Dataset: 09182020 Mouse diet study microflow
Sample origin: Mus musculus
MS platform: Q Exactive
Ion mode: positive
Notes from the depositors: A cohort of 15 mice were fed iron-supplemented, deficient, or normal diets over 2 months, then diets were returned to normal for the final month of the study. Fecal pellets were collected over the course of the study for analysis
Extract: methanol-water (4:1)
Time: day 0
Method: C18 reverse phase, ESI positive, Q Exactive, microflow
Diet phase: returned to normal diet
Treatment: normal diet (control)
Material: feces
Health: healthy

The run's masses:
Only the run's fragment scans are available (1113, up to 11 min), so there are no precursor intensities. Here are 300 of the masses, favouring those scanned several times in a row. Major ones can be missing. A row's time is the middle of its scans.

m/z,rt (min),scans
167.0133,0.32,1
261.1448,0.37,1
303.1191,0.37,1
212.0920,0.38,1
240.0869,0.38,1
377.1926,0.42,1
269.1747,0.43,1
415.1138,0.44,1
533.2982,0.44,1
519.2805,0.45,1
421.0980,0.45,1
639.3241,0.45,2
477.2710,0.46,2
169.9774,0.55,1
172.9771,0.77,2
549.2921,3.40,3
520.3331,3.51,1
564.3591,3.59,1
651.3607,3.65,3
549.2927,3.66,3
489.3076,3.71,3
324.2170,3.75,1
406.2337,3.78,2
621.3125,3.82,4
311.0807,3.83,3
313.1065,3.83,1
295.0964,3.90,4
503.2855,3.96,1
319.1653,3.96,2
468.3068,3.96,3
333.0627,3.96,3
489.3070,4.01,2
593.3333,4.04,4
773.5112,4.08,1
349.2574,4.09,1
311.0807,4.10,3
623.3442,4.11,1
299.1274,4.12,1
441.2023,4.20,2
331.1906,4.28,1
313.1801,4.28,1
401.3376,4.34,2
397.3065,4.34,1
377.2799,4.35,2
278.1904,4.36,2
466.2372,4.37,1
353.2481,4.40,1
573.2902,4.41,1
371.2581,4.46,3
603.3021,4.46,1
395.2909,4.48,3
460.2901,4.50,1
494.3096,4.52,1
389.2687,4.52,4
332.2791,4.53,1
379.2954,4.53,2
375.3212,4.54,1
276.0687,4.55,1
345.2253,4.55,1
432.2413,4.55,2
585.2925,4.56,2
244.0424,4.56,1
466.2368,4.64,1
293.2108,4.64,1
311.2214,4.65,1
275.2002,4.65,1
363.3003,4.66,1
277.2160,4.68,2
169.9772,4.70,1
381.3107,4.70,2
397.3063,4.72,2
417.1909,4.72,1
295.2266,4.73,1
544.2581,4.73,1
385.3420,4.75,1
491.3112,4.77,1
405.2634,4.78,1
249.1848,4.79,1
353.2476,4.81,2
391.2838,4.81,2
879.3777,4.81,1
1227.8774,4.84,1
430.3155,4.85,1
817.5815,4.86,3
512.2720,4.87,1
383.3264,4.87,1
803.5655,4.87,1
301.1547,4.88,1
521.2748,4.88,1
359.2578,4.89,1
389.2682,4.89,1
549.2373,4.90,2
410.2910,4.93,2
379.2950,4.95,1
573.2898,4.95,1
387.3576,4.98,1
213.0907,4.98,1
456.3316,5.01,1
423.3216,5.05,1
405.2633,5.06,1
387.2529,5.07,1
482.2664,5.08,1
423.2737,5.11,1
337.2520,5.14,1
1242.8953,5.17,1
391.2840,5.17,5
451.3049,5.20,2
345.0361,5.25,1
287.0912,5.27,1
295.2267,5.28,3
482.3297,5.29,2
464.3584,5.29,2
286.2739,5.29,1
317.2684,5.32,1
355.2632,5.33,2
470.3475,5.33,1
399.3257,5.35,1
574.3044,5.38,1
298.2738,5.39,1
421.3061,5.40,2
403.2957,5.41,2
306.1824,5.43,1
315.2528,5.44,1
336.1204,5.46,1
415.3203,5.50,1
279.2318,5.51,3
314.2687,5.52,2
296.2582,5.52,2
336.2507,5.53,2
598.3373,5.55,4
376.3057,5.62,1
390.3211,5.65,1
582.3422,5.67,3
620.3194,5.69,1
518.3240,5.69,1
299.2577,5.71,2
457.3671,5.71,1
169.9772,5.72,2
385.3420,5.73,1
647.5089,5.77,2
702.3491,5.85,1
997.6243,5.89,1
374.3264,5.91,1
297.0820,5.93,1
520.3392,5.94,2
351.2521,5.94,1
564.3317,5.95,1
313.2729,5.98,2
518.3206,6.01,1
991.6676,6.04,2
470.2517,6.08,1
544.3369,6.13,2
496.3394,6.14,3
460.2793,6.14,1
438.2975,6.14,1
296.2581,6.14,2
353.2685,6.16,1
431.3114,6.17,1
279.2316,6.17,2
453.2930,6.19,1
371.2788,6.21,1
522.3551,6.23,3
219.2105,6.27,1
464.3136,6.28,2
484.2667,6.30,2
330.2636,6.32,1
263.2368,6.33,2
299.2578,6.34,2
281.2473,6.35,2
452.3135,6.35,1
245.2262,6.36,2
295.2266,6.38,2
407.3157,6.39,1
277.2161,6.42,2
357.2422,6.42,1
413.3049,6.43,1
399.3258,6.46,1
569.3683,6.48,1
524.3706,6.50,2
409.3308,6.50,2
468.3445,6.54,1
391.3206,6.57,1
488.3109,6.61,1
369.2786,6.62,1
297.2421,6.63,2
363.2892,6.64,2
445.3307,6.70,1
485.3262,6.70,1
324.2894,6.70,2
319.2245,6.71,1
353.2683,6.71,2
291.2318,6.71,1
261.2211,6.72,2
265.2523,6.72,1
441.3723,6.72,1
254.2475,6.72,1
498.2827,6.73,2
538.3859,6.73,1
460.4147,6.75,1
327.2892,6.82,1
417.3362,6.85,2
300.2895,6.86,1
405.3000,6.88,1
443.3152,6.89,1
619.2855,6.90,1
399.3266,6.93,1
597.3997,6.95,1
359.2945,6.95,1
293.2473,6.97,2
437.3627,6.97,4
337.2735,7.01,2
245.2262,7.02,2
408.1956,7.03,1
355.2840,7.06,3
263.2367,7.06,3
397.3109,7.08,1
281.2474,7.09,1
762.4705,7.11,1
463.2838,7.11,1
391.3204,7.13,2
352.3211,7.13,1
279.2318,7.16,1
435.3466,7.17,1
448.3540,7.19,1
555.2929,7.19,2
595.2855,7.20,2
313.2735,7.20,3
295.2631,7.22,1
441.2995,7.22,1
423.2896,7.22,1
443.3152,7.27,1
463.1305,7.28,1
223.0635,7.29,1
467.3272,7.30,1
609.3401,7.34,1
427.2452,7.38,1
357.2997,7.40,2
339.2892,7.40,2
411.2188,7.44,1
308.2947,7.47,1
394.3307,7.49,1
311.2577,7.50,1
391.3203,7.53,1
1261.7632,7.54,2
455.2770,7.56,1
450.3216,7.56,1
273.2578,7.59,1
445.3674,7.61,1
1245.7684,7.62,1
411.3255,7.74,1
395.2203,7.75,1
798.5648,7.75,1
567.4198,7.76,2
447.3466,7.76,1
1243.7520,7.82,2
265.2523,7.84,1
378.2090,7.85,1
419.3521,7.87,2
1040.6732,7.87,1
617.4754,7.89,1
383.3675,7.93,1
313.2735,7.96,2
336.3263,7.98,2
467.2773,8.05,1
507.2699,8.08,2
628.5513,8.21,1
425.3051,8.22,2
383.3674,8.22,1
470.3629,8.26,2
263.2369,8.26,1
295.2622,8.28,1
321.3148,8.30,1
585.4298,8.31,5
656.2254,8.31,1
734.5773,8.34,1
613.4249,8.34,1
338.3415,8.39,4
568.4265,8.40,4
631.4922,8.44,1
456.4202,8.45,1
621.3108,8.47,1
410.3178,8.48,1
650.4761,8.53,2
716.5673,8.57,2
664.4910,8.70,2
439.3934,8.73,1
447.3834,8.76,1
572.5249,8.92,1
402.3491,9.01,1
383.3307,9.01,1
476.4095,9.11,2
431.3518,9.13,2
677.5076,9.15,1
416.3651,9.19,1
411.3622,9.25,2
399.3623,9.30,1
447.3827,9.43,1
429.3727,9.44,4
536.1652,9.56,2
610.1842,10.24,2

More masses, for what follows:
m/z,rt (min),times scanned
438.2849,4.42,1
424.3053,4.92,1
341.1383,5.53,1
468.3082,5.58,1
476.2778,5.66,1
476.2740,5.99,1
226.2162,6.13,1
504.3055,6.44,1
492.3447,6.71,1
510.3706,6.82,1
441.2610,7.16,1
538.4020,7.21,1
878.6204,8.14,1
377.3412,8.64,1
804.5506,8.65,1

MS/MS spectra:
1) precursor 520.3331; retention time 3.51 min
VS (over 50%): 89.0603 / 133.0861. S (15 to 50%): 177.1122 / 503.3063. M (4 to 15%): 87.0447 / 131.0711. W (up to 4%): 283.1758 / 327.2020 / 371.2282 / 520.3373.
Level 2: undecaethylene glycol | C22H46O12 | [M+NH4]+ | OCCOCCOCCOCCOCCOCCOCCOCCOCCOCCOCCO. Belongs to Organooxygen compounds.
Fragment ions: 520.3373 = C22H50NO12+ precursor; 503.3063 = C22H47O12+ loss of NH3; 177.1122 = C8H17O4+ (piece *CCOCCOCCOCCO); 133.0861 = C6H13O3+ (piece *CCOCCOCCO); 131.0711 = C6H11O3+; 89.0603 = C4H9O2+ (piece *CCOCCO); 87.0447 = C4H7O2+

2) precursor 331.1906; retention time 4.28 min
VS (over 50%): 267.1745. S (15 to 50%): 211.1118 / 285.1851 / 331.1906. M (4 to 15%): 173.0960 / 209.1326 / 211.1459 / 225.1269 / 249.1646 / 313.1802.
[M+H]+ of C20H26O4; a weak lead is 15-Hydroxy-7-oxodehydroabietic acid, CC(C)(O)c1ccc2c(c1)C(=O)CC1C(C)(C(=O)O)CCCC21C or something close to it. Confidence 0.66. Likely class: Prenol lipids.
Candidates for C20H26O4 [M+H]+, with the chance of each: 15-Hydroxy-7-oxodehydroabietic acid, CC(C)(O)c1ccc2c(c1)C(=O)CC1C(C)(C(=O)O)CCCC21C, p=0.24; C=C(CO)c1ccc2c(c1)C(O)CC1C(C)(C(=O)O)CCCC21C, p=0.12; none of these, p=0.64
Fragment ions: 331.1906 = C20H27O4+ precursor; 313.1802 = C20H25O3+ loss of H2O; 285.1851 = C19H25O2+ loss of CH2O2; 267.1745 = C19H23O+ loss of CH2O2 + H2O; 249.1646 = C19H21+; 211.1118 = C15H15O+; 209.1326 = C16H17+; 173.0960 = C12H13O+

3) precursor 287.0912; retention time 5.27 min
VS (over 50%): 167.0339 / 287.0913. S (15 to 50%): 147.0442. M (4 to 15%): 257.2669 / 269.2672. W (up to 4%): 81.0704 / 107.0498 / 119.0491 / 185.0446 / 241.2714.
Tentatively Sakuranetin, COc1cc(O)c2c(c1)OC(c1ccc(O)cc1)CC2=O (C16H14O5, [M+H]+). Confidence 0.58. Likely class: Flavonoids.
Candidates for C16H14O5 [M+H]+, with the chance of each: Sakuranetin, COc1cc(O)c2c(c1)OC(c1ccc(O)cc1)CC2=O, p=0.58; none of these, p=0.42
Fragment ions: 287.0913 = C16H15O5+ precursor; 185.0446 = C8H9O5+; 167.0339 = C8H7O4+; 147.0442 = C9H7O2+; 119.0491 = C8H7O+

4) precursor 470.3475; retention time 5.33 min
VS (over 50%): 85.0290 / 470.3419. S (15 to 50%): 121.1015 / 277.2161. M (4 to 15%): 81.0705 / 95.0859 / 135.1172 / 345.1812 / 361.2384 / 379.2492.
[M+H]+ of CAR 19:2;O2, C26H47NO6 (rule-based lipid annotation). The places of the oxygens and of any double bond are not determined.
Fragment ions: 277.2161 = C18H29O2+; 135.1172 = C10H15+; 121.1015 = C9H13+; 95.0859 = C7H11+; 85.0290 = C4H5O2+; 81.0705 = C6H9+

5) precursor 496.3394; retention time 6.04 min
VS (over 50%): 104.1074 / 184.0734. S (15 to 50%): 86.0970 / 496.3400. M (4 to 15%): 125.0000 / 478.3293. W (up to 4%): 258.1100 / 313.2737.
LPC 16:0, C24H50NO7P, [M+H]+; lysophosphatidylcholine by its class-specific fragments.
Fragment ions: 496.3400 = C24H51NO7P+ precursor; 478.3293 = C24H49NO6P+ loss of H2O; 184.0734 = C5H15NO4P+; 125.0000 = C2H6O4P+; 104.1074 = C5H14NO+; 86.0970 = C5H12N+

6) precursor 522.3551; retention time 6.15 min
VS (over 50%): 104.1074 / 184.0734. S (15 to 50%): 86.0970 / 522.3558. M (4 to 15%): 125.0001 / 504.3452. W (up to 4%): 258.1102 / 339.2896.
LPC 18:1, C26H52NO7P, [M+H]+; lysophosphatidylcholine by its class-specific fragments.
Fragment ions: 522.3558 = C26H53NO7P+ precursor; 504.3452 = C26H51NO6P+ loss of H2O; 184.0734 = C5H15NO4P+; 125.0001 = C2H6O4P+; 104.1074 = C5H14NO+; 86.0970 = C5H12N+

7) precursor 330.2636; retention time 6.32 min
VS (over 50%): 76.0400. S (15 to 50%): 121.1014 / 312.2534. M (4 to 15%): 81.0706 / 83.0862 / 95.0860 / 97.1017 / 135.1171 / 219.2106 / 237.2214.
Neutral formula C18H35NO4 ([M+H]+); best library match 3-hydroxyhexadecanoyl glycine, SMILES C(CCCCCCCC)CCCCC(O)CC(=O)NCC(=O)O. The spectrum does not place double bonds or branches. Class: Organic acids and derivatives / Carboxylic acids and derivatives.
Fragment ions: 312.2534 = C18H34NO3+ loss of H2O; 237.2214 = C16H29O+ loss of C2H7NO3; 219.2106 = C16H27+; 135.1171 = C10H15+; 121.1014 = C9H13+; 97.1017 = C7H13+; 95.0860 = C7H11+; 83.0862 = C6H11+; 81.0706 = C6H9+; 76.0400 = C2H6NO2+

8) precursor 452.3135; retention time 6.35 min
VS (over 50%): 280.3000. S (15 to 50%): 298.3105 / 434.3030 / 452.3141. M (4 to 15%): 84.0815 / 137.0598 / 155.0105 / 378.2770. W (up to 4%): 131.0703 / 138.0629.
Lipid LPE O-17:1 (C22H46NO6P, [M+H]+); chains and positions are not fixed. Confidence 0.94.
Fragment ions: 452.3141 = C22H47NO6P+ precursor; 434.3030 = C22H45NO5P+ loss of H2O; 378.2770 = C19H41NO4P+ loss of C3H6O2; 298.3105 = C19H40NO+; 280.3000 = C19H38N+; 155.0105 = C3H8O5P+; 137.0598 = C8H9O2+; 84.0815 = C5H10N+

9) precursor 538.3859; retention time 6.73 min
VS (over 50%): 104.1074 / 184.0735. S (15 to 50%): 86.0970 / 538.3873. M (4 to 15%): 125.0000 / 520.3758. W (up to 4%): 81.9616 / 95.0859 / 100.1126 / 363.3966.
[M+H]+ of LPC 19:0, C27H56NO7P (rule-based lipid annotation). Branching and the place of the chain on the backbone are not determined.
Fragment ions: 538.3873 = C27H57NO7P+ precursor; 520.3758 = C27H55NO6P+ loss of H2O; 184.0735 = C5H15NO4P+; 125.0000 = C2H6O4P+; 104.1074 = C5H14NO+; 86.0970 = C5H12N+

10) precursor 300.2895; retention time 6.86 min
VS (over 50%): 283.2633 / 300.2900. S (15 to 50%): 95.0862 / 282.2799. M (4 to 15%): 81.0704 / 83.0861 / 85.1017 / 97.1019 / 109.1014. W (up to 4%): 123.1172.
[M+H]+ of C18H37NO2; probably Palmitoylethanolamide, CCCCCCCCCCCCCCCC(=O)NCCO or a near isomer. Confidence 0.76. Likely class: Organonitrogen compounds.
Fragment ions: 300.2900 = C18H38NO2+ precursor; 283.2633 = C18H35O2+ loss of NH3; 282.2799 = C18H36NO+ loss of H2O; 123.1172 = C9H15+; 109.1014 = C8H13+; 97.1019 = C7H13+; 95.0862 = C7H11+; 85.1017 = C6H13+; 83.0861 = C6H11+; 81.0704 = C6H9+

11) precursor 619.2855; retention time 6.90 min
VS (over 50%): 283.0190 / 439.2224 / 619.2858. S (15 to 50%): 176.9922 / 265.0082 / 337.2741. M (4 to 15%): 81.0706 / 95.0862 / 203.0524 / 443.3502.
Tentatively the lipid LPI 18:2 (C27H49O12P, [M+Na]+). Confidence 0.57.
Fragment ions: 619.2858 = C27H49NaO12P+ precursor; 439.2224 = C21H37NaO6P+; 337.2741 = C21H37O3+; 283.0190 = C6H13NaO9P+; 265.0082 = C6H11NaO8P+; 203.0524 = C6H12NaO6+; 176.9922 = C3H7NaO5P+; 95.0862 = C7H11+; 81.0706 = C6H9+

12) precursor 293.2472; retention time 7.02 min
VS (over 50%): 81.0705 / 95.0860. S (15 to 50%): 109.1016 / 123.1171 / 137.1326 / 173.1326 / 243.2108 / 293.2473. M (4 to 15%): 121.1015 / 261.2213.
Tentatively the lipid FA 18:3 methyl ester (C19H32O2, [M+H]+). Confidence 0.54.
Fragment ions: 293.2473 = C19H33O2+ precursor; 261.2213 = C18H29O+ loss of CH4O; 243.2108 = C18H27+; 137.1326 = C10H17+; 123.1171 = C9H15+; 121.1015 = C9H13+; 109.1016 = C8H13+; 95.0860 = C7H11+; 81.0705 = C6H9+

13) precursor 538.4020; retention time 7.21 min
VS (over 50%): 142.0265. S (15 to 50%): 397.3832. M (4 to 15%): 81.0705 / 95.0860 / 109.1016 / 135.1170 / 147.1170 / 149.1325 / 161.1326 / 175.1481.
[M+H]+ of C31H56NO4P; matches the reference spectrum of CCC(CCC(C)C1CCC2C3CC=C4CC(OP(=O)(O)OCCN)CCC4(C)C3CCC12C)C(C)C.
Fragment ions: 397.3832 = C29H49+; 175.1481 = C13H19+; 161.1326 = C12H17+; 149.1325 = C11H17+; 147.1170 = C11H15+; 142.0265 = C2H9NO4P+; 135.1170 = C10H15+; 109.1016 = C8H13+; 95.0860 = C7H11+; 81.0705 = C6H9+

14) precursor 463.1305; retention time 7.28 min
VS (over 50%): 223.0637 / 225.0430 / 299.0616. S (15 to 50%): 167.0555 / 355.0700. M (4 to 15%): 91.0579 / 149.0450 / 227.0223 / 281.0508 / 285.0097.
[M+H-2H2O]+ of C23H25F3N2O5S; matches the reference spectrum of CC1CN(c2ccc(OC(F)(F)F)cc2)CC(C)N1S(=O)(=O)c1cccc2c1CC(C(=O)O)C2. Regioisomers cannot be ruled out by MS2.
Fragment ions: 355.0700 = C19H10F3N2O2+; 299.0616 = C16H13NO3S+•; 281.0508 = C16H11NO2S+•; 91.0579 = C4H11S+

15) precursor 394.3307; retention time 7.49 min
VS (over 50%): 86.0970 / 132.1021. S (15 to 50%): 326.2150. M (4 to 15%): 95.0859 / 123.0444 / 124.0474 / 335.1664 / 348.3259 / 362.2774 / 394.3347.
FA 18:2 amide of leucine, C24H43NO3, [M+H]+ (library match). The chain is known only by its carbons and double bonds. (N-acyl amide).
Fragment ions: 394.3347 = C24H44NO3+ precursor; 132.1021 = C6H14NO2+; 123.0444 = C7H7O2+; 95.0859 = C7H11+; 86.0970 = C5H12N+

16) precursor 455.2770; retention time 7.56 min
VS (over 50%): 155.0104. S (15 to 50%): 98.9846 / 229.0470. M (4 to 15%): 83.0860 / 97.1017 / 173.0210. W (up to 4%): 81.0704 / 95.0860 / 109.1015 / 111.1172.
Tentatively the lipid LPG O-15:1 (C21H43O8P, [M+H]+). Confidence 0.50.
Fragment ions: 229.0470 = C6H14O7P+; 173.0210 = C3H10O6P+; 155.0104 = C3H8O5P+; 98.9846 = H4O4P+; 97.1017 = C7H13+; 83.0860 = C6H11+

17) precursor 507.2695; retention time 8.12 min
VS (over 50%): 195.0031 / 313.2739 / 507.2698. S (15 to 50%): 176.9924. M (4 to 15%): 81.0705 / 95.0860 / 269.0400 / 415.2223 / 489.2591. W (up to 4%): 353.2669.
Lipid LPG 16:0 (C22H45O9P, [M+Na]+); chains and positions are not fixed. Confidence 0.93.
Fragment ions: 507.2698 = C22H45NaO9P+ precursor; 489.2591 = C22H43NaO8P+ loss of H2O; 415.2223 = C19H37NaO6P+ loss of C3H8O3; 353.2669 = C19H38NaO4+; 313.2739 = C19H37O3+; 195.0031 = C3H9NaO6P+; 176.9924 = C3H7NaO5P+; 95.0860 = C7H11+; 81.0705 = C6H9+

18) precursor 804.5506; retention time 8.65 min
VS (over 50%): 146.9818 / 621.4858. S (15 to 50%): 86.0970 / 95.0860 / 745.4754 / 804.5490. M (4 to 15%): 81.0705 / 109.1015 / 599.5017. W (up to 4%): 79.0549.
Tentatively the lipid PC 36:4 (C44H80NO8P, [M+Na]+). Confidence 0.59.
Fragment ions: 804.5490 = C44H80NNaO8P+ precursor; 599.5017 = C37H68NaO4+; 146.9818 = C2H5NaO4P+; 109.1015 = C8H13+; 95.0860 = C7H11+; 86.0970 = C5H12N+; 81.0705 = C6H9+

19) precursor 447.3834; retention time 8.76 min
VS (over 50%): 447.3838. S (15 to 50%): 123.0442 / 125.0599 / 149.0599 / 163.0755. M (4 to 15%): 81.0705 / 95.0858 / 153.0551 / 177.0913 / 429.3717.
[M+H]+ of C29H50O3; a weak lead is 5-(2'-Oxotricosyl)Resorcinol, CCCCCCCCCCCCCCCCCCCCCC(=O)Cc1cc(O)cc(O)c1 or something close to it. Confidence 0.54.
Fragment ions: 447.3838 = C29H51O3+ precursor; 177.0913 = C11H13O2+; 163.0755 = C10H11O2+; 153.0551 = C8H9O3+; 149.0599 = C9H9O2+; 125.0599 = C7H9O2+; 123.0442 = C7H7O2+; 95.0858 = C7H11+; 81.0705 = C6H9+

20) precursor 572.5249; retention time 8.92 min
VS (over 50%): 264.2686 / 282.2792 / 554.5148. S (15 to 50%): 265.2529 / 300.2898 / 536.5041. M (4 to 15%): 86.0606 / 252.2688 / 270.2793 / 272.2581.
Tentatively the lipid Cer 34:0;O4 (C34H69NO5, [M+H]+). Confidence 0.57.
Fragment ions: 554.5148 = C34H68NO4+ loss of H2O; 536.5041 = C34H66NO3+ loss of 2 H2O; 300.2898 = C18H38NO2+; 282.2792 = C18H36NO+; 272.2581 = C16H34NO2+; 270.2793 = C17H36NO+; 265.2529 = C18H33O+; 264.2686 = C18H34N+; 252.2688 = C17H34N+; 86.0606 = C4H8NO+

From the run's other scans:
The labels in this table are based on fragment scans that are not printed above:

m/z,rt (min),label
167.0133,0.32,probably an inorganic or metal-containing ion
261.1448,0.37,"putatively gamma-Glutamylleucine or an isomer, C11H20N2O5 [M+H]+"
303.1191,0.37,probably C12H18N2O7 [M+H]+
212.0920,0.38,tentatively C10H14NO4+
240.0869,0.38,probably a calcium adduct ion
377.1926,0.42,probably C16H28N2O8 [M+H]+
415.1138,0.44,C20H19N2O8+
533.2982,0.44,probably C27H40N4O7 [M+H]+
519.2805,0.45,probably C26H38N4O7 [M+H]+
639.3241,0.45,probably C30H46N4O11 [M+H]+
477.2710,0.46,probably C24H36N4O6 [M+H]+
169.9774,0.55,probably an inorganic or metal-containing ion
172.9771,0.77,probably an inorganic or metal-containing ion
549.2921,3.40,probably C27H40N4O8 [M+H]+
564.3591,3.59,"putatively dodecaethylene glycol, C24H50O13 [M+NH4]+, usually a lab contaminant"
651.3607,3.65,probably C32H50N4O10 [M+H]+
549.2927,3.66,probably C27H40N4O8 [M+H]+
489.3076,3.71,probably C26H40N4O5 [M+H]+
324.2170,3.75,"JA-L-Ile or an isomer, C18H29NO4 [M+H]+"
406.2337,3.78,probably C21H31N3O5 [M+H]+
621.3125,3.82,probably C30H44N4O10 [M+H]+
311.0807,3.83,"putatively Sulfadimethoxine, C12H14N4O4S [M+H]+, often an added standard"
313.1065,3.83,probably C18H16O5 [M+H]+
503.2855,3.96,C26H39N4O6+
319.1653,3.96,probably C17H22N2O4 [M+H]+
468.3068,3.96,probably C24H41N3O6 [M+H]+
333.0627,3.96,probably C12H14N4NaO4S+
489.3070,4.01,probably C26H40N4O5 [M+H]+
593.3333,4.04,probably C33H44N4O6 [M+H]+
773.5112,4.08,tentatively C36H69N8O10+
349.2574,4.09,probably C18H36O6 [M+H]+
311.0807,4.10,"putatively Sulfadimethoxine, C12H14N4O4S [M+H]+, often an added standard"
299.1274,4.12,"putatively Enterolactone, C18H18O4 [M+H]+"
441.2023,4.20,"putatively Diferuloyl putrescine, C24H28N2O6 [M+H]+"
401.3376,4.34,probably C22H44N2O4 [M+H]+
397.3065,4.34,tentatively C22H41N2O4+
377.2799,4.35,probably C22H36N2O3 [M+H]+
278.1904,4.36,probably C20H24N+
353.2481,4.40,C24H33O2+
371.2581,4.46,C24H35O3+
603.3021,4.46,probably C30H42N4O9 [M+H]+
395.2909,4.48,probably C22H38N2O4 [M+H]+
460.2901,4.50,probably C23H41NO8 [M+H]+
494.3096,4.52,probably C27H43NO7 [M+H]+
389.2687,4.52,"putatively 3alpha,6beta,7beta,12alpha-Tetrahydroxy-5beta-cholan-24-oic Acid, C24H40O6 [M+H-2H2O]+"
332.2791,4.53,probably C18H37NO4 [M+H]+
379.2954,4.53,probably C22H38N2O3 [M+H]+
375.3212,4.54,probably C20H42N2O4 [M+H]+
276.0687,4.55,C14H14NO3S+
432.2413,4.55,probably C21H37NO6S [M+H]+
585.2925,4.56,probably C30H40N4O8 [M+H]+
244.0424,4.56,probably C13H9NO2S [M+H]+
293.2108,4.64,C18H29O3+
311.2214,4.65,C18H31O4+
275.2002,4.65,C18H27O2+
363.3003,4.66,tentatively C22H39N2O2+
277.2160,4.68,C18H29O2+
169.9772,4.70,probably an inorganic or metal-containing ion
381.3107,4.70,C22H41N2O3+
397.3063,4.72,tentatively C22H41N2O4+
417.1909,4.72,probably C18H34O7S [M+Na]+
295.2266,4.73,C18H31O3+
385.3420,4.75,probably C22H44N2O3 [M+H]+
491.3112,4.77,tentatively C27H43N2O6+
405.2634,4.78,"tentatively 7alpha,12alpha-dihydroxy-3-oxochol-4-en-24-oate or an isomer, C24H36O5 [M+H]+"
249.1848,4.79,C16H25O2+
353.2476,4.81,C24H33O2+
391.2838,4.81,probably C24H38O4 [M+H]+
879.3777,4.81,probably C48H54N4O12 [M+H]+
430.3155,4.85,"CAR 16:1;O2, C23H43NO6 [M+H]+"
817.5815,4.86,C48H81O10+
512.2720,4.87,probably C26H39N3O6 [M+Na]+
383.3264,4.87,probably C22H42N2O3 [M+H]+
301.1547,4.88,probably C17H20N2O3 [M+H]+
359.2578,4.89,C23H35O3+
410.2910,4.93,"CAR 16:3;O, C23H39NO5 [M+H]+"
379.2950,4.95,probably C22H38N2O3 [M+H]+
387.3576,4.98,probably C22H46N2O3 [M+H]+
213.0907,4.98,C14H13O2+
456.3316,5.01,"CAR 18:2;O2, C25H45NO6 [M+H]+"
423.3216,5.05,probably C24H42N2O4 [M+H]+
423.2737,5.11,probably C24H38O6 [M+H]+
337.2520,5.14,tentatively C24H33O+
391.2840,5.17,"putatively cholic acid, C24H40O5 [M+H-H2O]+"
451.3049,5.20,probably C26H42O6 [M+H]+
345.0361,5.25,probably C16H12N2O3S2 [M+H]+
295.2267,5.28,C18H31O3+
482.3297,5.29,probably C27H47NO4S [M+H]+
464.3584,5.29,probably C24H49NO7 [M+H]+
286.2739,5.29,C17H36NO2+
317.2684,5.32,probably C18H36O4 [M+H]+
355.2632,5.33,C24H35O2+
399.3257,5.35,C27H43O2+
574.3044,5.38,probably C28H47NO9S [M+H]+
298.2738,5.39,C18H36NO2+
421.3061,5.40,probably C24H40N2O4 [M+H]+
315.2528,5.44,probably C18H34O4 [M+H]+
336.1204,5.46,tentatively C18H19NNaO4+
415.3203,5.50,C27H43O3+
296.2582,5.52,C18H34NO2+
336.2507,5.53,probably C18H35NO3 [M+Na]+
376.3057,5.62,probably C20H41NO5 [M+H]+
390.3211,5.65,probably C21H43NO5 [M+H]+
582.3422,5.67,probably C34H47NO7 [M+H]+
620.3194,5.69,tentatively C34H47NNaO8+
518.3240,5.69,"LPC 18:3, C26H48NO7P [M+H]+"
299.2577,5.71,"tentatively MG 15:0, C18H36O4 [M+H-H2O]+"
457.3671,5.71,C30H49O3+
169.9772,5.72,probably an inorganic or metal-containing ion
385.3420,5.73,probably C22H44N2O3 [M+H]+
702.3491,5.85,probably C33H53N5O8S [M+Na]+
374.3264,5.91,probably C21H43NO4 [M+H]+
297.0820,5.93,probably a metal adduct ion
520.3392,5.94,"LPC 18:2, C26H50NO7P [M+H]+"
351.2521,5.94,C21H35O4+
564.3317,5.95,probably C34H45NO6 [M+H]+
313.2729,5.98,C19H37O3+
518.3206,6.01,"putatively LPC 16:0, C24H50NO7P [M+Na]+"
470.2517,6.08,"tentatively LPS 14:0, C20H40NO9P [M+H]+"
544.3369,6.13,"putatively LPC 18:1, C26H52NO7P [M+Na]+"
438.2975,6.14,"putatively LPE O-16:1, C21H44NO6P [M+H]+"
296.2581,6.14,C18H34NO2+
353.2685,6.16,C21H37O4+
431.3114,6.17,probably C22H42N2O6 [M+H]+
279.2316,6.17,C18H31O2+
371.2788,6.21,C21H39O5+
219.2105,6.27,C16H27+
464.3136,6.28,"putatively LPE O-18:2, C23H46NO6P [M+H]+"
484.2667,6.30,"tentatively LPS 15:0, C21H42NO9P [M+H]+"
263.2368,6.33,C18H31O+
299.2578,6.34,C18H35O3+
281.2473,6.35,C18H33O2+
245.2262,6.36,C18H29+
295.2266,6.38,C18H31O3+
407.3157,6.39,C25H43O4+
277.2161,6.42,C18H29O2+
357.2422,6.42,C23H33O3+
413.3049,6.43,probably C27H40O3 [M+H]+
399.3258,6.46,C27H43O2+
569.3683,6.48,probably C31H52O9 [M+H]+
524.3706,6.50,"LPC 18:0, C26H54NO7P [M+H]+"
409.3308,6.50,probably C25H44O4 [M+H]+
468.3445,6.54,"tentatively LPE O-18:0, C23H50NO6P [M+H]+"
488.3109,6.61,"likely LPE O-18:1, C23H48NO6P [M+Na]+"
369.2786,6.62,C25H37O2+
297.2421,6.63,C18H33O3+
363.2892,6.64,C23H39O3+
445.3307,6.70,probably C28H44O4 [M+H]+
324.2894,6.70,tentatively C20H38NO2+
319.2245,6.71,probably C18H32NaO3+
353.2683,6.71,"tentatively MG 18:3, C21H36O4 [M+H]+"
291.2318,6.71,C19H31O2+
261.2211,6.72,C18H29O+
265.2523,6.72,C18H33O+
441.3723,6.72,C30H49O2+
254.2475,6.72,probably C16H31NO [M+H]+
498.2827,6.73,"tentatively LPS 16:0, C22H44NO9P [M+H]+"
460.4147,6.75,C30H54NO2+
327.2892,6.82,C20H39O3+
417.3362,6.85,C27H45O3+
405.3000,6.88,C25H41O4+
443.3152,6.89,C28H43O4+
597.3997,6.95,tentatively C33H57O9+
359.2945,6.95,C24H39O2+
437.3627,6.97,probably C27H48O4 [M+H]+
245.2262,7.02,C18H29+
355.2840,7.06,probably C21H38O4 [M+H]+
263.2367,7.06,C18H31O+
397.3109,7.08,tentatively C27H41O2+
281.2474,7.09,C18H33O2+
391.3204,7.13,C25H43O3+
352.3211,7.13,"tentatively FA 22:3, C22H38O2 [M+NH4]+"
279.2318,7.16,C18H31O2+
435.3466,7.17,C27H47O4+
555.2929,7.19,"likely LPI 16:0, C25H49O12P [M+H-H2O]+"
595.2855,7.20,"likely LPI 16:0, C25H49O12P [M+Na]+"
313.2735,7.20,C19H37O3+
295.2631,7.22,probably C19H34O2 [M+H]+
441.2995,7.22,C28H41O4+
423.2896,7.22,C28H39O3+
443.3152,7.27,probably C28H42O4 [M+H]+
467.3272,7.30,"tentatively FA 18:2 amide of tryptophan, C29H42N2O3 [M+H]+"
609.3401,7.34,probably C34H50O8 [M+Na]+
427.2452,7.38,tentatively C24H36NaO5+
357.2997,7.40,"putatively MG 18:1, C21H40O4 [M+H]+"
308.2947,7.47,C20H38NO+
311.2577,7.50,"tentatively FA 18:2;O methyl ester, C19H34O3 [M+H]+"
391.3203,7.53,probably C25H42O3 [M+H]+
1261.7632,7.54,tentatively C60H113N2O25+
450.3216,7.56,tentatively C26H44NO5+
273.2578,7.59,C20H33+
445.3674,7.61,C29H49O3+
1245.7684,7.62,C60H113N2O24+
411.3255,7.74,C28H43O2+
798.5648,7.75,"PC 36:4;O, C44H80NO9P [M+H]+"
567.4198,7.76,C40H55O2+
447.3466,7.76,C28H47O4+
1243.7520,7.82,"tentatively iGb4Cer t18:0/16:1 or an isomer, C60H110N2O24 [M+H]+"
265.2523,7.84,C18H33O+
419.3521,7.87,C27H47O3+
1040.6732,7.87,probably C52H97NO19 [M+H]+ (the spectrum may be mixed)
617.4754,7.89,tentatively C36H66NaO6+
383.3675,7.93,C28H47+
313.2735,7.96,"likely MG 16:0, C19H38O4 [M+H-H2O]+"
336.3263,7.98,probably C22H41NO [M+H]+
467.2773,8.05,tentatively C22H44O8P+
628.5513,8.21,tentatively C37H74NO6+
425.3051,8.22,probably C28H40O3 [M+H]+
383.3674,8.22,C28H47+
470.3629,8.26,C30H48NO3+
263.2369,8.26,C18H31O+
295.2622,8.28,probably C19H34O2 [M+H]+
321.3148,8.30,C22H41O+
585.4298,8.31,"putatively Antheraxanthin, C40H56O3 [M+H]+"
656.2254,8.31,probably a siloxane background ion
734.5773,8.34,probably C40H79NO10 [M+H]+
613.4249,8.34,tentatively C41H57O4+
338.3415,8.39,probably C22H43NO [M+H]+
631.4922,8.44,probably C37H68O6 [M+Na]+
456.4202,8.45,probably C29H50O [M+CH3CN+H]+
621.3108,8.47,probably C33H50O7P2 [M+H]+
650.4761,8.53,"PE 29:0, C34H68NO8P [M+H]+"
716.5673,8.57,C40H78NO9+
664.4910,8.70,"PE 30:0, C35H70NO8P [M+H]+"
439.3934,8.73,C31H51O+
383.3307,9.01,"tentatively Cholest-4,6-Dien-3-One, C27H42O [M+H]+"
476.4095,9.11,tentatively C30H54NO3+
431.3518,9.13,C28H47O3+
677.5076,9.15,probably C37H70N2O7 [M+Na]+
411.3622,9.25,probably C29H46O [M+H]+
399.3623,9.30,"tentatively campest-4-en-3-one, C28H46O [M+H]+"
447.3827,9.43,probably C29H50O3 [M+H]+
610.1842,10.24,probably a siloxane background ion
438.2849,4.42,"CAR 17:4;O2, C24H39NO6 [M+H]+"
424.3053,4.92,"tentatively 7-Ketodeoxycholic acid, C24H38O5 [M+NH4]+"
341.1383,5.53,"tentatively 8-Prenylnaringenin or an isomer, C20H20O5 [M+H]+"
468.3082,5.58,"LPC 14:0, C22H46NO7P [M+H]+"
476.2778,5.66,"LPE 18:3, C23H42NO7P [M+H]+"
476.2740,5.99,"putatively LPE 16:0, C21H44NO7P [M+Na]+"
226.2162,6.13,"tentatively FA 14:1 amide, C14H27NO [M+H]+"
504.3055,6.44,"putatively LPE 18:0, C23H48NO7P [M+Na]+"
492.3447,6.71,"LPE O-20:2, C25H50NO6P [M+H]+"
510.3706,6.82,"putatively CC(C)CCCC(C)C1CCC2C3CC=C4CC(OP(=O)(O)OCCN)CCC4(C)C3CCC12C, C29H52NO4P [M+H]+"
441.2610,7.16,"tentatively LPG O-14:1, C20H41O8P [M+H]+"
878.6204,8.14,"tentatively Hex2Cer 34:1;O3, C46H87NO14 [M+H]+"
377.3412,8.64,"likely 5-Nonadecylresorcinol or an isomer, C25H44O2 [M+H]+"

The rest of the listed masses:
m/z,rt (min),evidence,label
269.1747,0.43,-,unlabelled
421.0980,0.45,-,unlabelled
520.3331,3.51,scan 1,"putatively undecaethylene glycol, C22H46O12 [M+NH4]+, usually a lab contaminant"
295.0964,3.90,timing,probably [M+H-H2O]+ of the molecule that gives 313.1065 (C18H16O5)
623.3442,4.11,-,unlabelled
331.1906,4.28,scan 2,"tentatively 15-Hydroxy-7-oxodehydroabietic acid or an isomer, C20H26O4 [M+H]+"
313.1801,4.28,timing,probably [M+H-H2O]+ of the molecule that gives 331.1906 (tentatively 15-Hydroxy-7-oxodehydroabietic acid or an isomer)
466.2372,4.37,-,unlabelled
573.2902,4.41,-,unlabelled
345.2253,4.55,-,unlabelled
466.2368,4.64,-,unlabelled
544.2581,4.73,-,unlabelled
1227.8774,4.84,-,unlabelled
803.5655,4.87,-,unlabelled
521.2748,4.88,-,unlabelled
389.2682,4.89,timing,probably [M+H-H2O]+ of the molecule that gives 424.3053 (tentatively 7-Ketodeoxycholic acid)
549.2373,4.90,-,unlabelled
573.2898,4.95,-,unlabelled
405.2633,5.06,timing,probably [M+H-H2O]+ of the molecule that gives 423.2737 (C24H38O6)
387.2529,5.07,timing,probably [M+H-2H2O]+ of the molecule that gives 423.2737 (C24H38O6)
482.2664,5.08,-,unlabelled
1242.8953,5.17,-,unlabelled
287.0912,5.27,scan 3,"tentatively Sakuranetin, C16H14O5 [M+H]+"
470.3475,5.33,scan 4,"CAR 19:2;O2, C26H47NO6 [M+H]+"
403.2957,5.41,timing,probably [M+H-H2O]+ of the molecule that gives 421.3061 (C24H40N2O4)
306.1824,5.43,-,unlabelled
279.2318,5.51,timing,probably [M+H-2H2O]+ of the molecule that gives 315.2528 (C18H34O4)
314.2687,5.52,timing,probably [M+H]+ of the molecule that gives 336.2507 (C18H35NO3)
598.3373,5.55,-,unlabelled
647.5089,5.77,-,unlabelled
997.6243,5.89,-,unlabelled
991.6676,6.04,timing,probably [2M+H]+ of the molecule that gives 518.3206 (putatively LPC 16:0)
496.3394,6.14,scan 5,"LPC 16:0, C24H50NO7P [M+H]+"
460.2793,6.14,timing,probably [M+Na]+ of the molecule that gives 438.2975 (putatively LPE O-16:1)
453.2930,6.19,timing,probably [M+Na]+ of the molecule that gives 431.3114 (C22H42N2O6)
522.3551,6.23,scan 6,"LPC 18:1, C26H52NO7P [M+H]+"
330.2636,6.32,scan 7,"putatively 3-hydroxyhexadecanoyl glycine or an isomer, C18H35NO4 [M+H]+"
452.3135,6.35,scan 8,"LPE O-17:1, C22H46NO6P [M+H]+"
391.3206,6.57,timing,probably [M+H-H2O]+ of the molecule that gives 409.3308 (C25H44O4)
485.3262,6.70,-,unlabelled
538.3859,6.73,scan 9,"LPC 19:0, C27H56NO7P [M+H]+"
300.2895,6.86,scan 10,"likely Palmitoylethanolamide or an isomer, C18H37NO2 [M+H]+"
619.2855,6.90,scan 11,"tentatively LPI 18:2, C27H49O12P [M+Na]+"
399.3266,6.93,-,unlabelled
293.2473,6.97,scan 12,"tentatively FA 18:3 methyl ester, C19H32O2 [M+H]+"
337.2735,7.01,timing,probably [M+H-H2O]+ of the molecule that gives 355.2840 (C21H38O4)
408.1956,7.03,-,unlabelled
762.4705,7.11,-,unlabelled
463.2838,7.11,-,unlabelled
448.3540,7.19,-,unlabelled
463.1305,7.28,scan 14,"putatively CC1CN(c2ccc(OC(F)(F)F)cc2)CC(C)N1S(=O)(=O)c1cccc2c1CC(C(=O)O)C2, C23H25F3N2O5S [M+H-2H2O]+"
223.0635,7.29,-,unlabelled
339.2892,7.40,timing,probably [M+H-H2O]+ of the molecule that gives 357.2997 (putatively MG 18:1)
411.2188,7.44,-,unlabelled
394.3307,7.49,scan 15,"putatively FA 18:2 amide of leucine, C24H43NO3 [M+H]+"
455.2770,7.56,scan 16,"tentatively LPG O-15:1, C21H43O8P [M+H]+"
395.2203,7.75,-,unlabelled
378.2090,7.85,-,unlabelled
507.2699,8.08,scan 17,"LPG 16:0, C22H45O9P [M+Na]+"
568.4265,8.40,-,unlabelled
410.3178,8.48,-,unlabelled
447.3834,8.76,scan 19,"tentatively 5-(2'-Oxotricosyl)Resorcinol or an isomer, C29H50O3 [M+H]+"
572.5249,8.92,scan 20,"tentatively Cer 34:0;O4, C34H69NO5 [M+H]+"
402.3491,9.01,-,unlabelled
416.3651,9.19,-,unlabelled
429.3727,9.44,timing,probably [M+H-H2O]+ of the molecule that gives 447.3827 (C29H50O3)
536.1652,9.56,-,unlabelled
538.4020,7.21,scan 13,"putatively CCC(CCC(C)C1CCC2C3CC=C4CC(OP(=O)(O)OCCN)CCC4(C)C3CCC12C)C(C)C, C31H56NO4P [M+H]+"
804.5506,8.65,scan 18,"tentatively PC 36:4, C44H80NO8P [M+Na]+"

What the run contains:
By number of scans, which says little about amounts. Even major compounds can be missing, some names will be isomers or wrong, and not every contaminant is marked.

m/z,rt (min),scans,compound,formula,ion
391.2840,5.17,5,putatively cholic acid,C24H40O5,[M+H-H2O]+
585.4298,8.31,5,putatively Antheraxanthin,C40H56O3,[M+H]+
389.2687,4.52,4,"putatively 3alpha,6beta,7beta,12alpha-Tetrahydroxy-5beta-cholan-24-oic Acid",C24H40O6,[M+H-2H2O]+
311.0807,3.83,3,"putatively Sulfadimethoxine, often an added standard",C12H14N4O4S,[M+H]+
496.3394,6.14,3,LPC 16:0,C24H50NO7P,[M+H]+
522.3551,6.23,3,LPC 18:1,C26H52NO7P,[M+H]+
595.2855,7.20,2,likely LPI 16:0,C25H49O12P,[M+Na]+
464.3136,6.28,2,putatively LPE O-18:2,C23H46NO6P,[M+H]+
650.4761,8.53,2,PE 29:0,C34H68NO8P,[M+H]+
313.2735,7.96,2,likely MG 16:0,C19H38O4,[M+H-H2O]+
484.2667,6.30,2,tentatively LPS 15:0,C21H42NO9P,[M+H]+
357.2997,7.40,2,putatively MG 18:1,C21H40O4,[M+H]+
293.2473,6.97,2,tentatively FA 18:3 methyl ester,C19H32O2,[M+H]+
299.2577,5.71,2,tentatively MG 15:0,C18H36O4,[M+H-H2O]+
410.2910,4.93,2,CAR 16:3;O,C23H39NO5,[M+H]+
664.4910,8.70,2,PE 30:0,C35H70NO8P,[M+H]+
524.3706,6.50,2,LPC 18:0,C26H54NO7P,[M+H]+
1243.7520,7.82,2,tentatively iGb4Cer t18:0/16:1 or an isomer,C60H110N2O24,[M+H]+
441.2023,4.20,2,putatively Diferuloyl putrescine,C24H28N2O6,[M+H]+
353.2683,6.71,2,tentatively MG 18:3,C21H36O4,[M+H]+
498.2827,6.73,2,tentatively LPS 16:0,C22H44NO9P,[M+H]+
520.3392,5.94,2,LPC 18:2,C26H50NO7P,[M+H]+
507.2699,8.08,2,LPG 16:0,C22H45O9P,[M+Na]+
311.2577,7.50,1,tentatively FA 18:2;O methyl ester,C19H34O3,[M+H]+
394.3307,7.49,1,putatively FA 18:2 amide of leucine,C24H43NO3,[M+H]+
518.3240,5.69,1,LPC 18:3,C26H48NO7P,[M+H]+
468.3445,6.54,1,tentatively LPE O-18:0,C23H50NO6P,[M+H]+
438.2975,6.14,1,putatively LPE O-16:1,C21H44NO6P,[M+H]+
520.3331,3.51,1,"putatively undecaethylene glycol, usually a lab contaminant",C22H46O12,[M+NH4]+
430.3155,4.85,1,CAR 16:1;O2,C23H43NO6,[M+H]+
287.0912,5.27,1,tentatively Sakuranetin,C16H14O5,[M+H]+
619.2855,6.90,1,tentatively LPI 18:2,C27H49O12P,[M+Na]+
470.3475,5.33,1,CAR 19:2;O2,C26H47NO6,[M+H]+
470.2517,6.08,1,tentatively LPS 14:0,C20H40NO9P,[M+H]+
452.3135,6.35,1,LPE O-17:1,C22H46NO6P,[M+H]+
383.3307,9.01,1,"tentatively Cholest-4,6-Dien-3-One",C27H42O,[M+H]+
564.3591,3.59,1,"putatively dodecaethylene glycol, usually a lab contaminant",C24H50O13,[M+NH4]+
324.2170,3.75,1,JA-L-Ile or an isomer,C18H29NO4,[M+H]+
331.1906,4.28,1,tentatively 15-Hydroxy-7-oxodehydroabietic acid or an isomer,C20H26O4,[M+H]+
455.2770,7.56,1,tentatively LPG O-15:1,C21H43O8P,[M+H]+
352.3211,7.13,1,tentatively FA 22:3,C22H38O2,[M+NH4]+
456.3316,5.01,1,CAR 18:2;O2,C25H45NO6,[M+H]+
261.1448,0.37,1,putatively gamma-Glutamylleucine or an isomer,C11H20N2O5,[M+H]+
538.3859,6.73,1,LPC 19:0,C27H56NO7P,[M+H]+
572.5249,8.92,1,tentatively Cer 34:0;O4,C34H69NO5,[M+H]+
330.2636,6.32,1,putatively 3-hydroxyhexadecanoyl glycine or an isomer,C18H35NO4,[M+H]+
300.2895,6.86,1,likely Palmitoylethanolamide or an isomer,C18H37NO2,[M+H]+
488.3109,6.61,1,likely LPE O-18:1,C23H48NO6P,[M+Na]+
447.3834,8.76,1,tentatively 5-(2'-Oxotricosyl)Resorcinol or an isomer,C29H50O3,[M+H]+
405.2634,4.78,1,"tentatively 7alpha,12alpha-dihydroxy-3-oxochol-4-en-24-oate or an isomer",C24H36O5,[M+H]+
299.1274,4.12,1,putatively Enterolactone,C18H18O4,[M+H]+
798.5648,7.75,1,PC 36:4;O,C44H80NO9P,[M+H]+
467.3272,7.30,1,tentatively FA 18:2 amide of tryptophan,C29H42N2O3,[M+H]+
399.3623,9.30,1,tentatively campest-4-en-3-one,C28H46O,[M+H]+
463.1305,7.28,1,putatively CC1CN(c2ccc(OC(F)(F)F)cc2)CC(C)N1S(=O)(=O)c1cccc2c1CC(C(=O)O)C2,C23H25F3N2O5S,[M+H-2H2O]+
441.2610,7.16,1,tentatively LPG O-14:1,C20H41O8P,[M+H]+
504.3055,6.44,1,putatively LPE 18:0,C23H48NO7P,[M+Na]+
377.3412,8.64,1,likely 5-Nonadecylresorcinol or an isomer,C25H44O2,[M+H]+
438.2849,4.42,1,CAR 17:4;O2,C24H39NO6,[M+H]+
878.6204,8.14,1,tentatively Hex2Cer 34:1;O3,C46H87NO14,[M+H]+
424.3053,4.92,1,tentatively 7-Ketodeoxycholic acid,C24H38O5,[M+NH4]+
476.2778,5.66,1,LPE 18:3,C23H42NO7P,[M+H]+
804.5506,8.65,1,tentatively PC 36:4,C44H80NO8P,[M+Na]+
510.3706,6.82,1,putatively CC(C)CCCC(C)C1CCC2C3CC=C4CC(OP(=O)(O)OCCN)CCC4(C)C3CCC12C,C29H52NO4P,[M+H]+
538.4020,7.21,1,putatively CCC(CCC(C)C1CCC2C3CC=C4CC(OP(=O)(O)OCCN)CCC4(C)C3CCC12C)C(C)C,C31H56NO4P,[M+H]+
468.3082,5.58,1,LPC 14:0,C22H46NO7P,[M+H]+
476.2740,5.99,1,putatively LPE 16:0,C21H44NO7P,[M+Na]+
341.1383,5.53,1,tentatively 8-Prenylnaringenin or an isomer,C20H20O5,[M+H]+
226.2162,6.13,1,tentatively FA 14:1 amide,C14H27NO,[M+H]+
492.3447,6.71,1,LPE O-20:2,C25H50NO6P,[M+H]+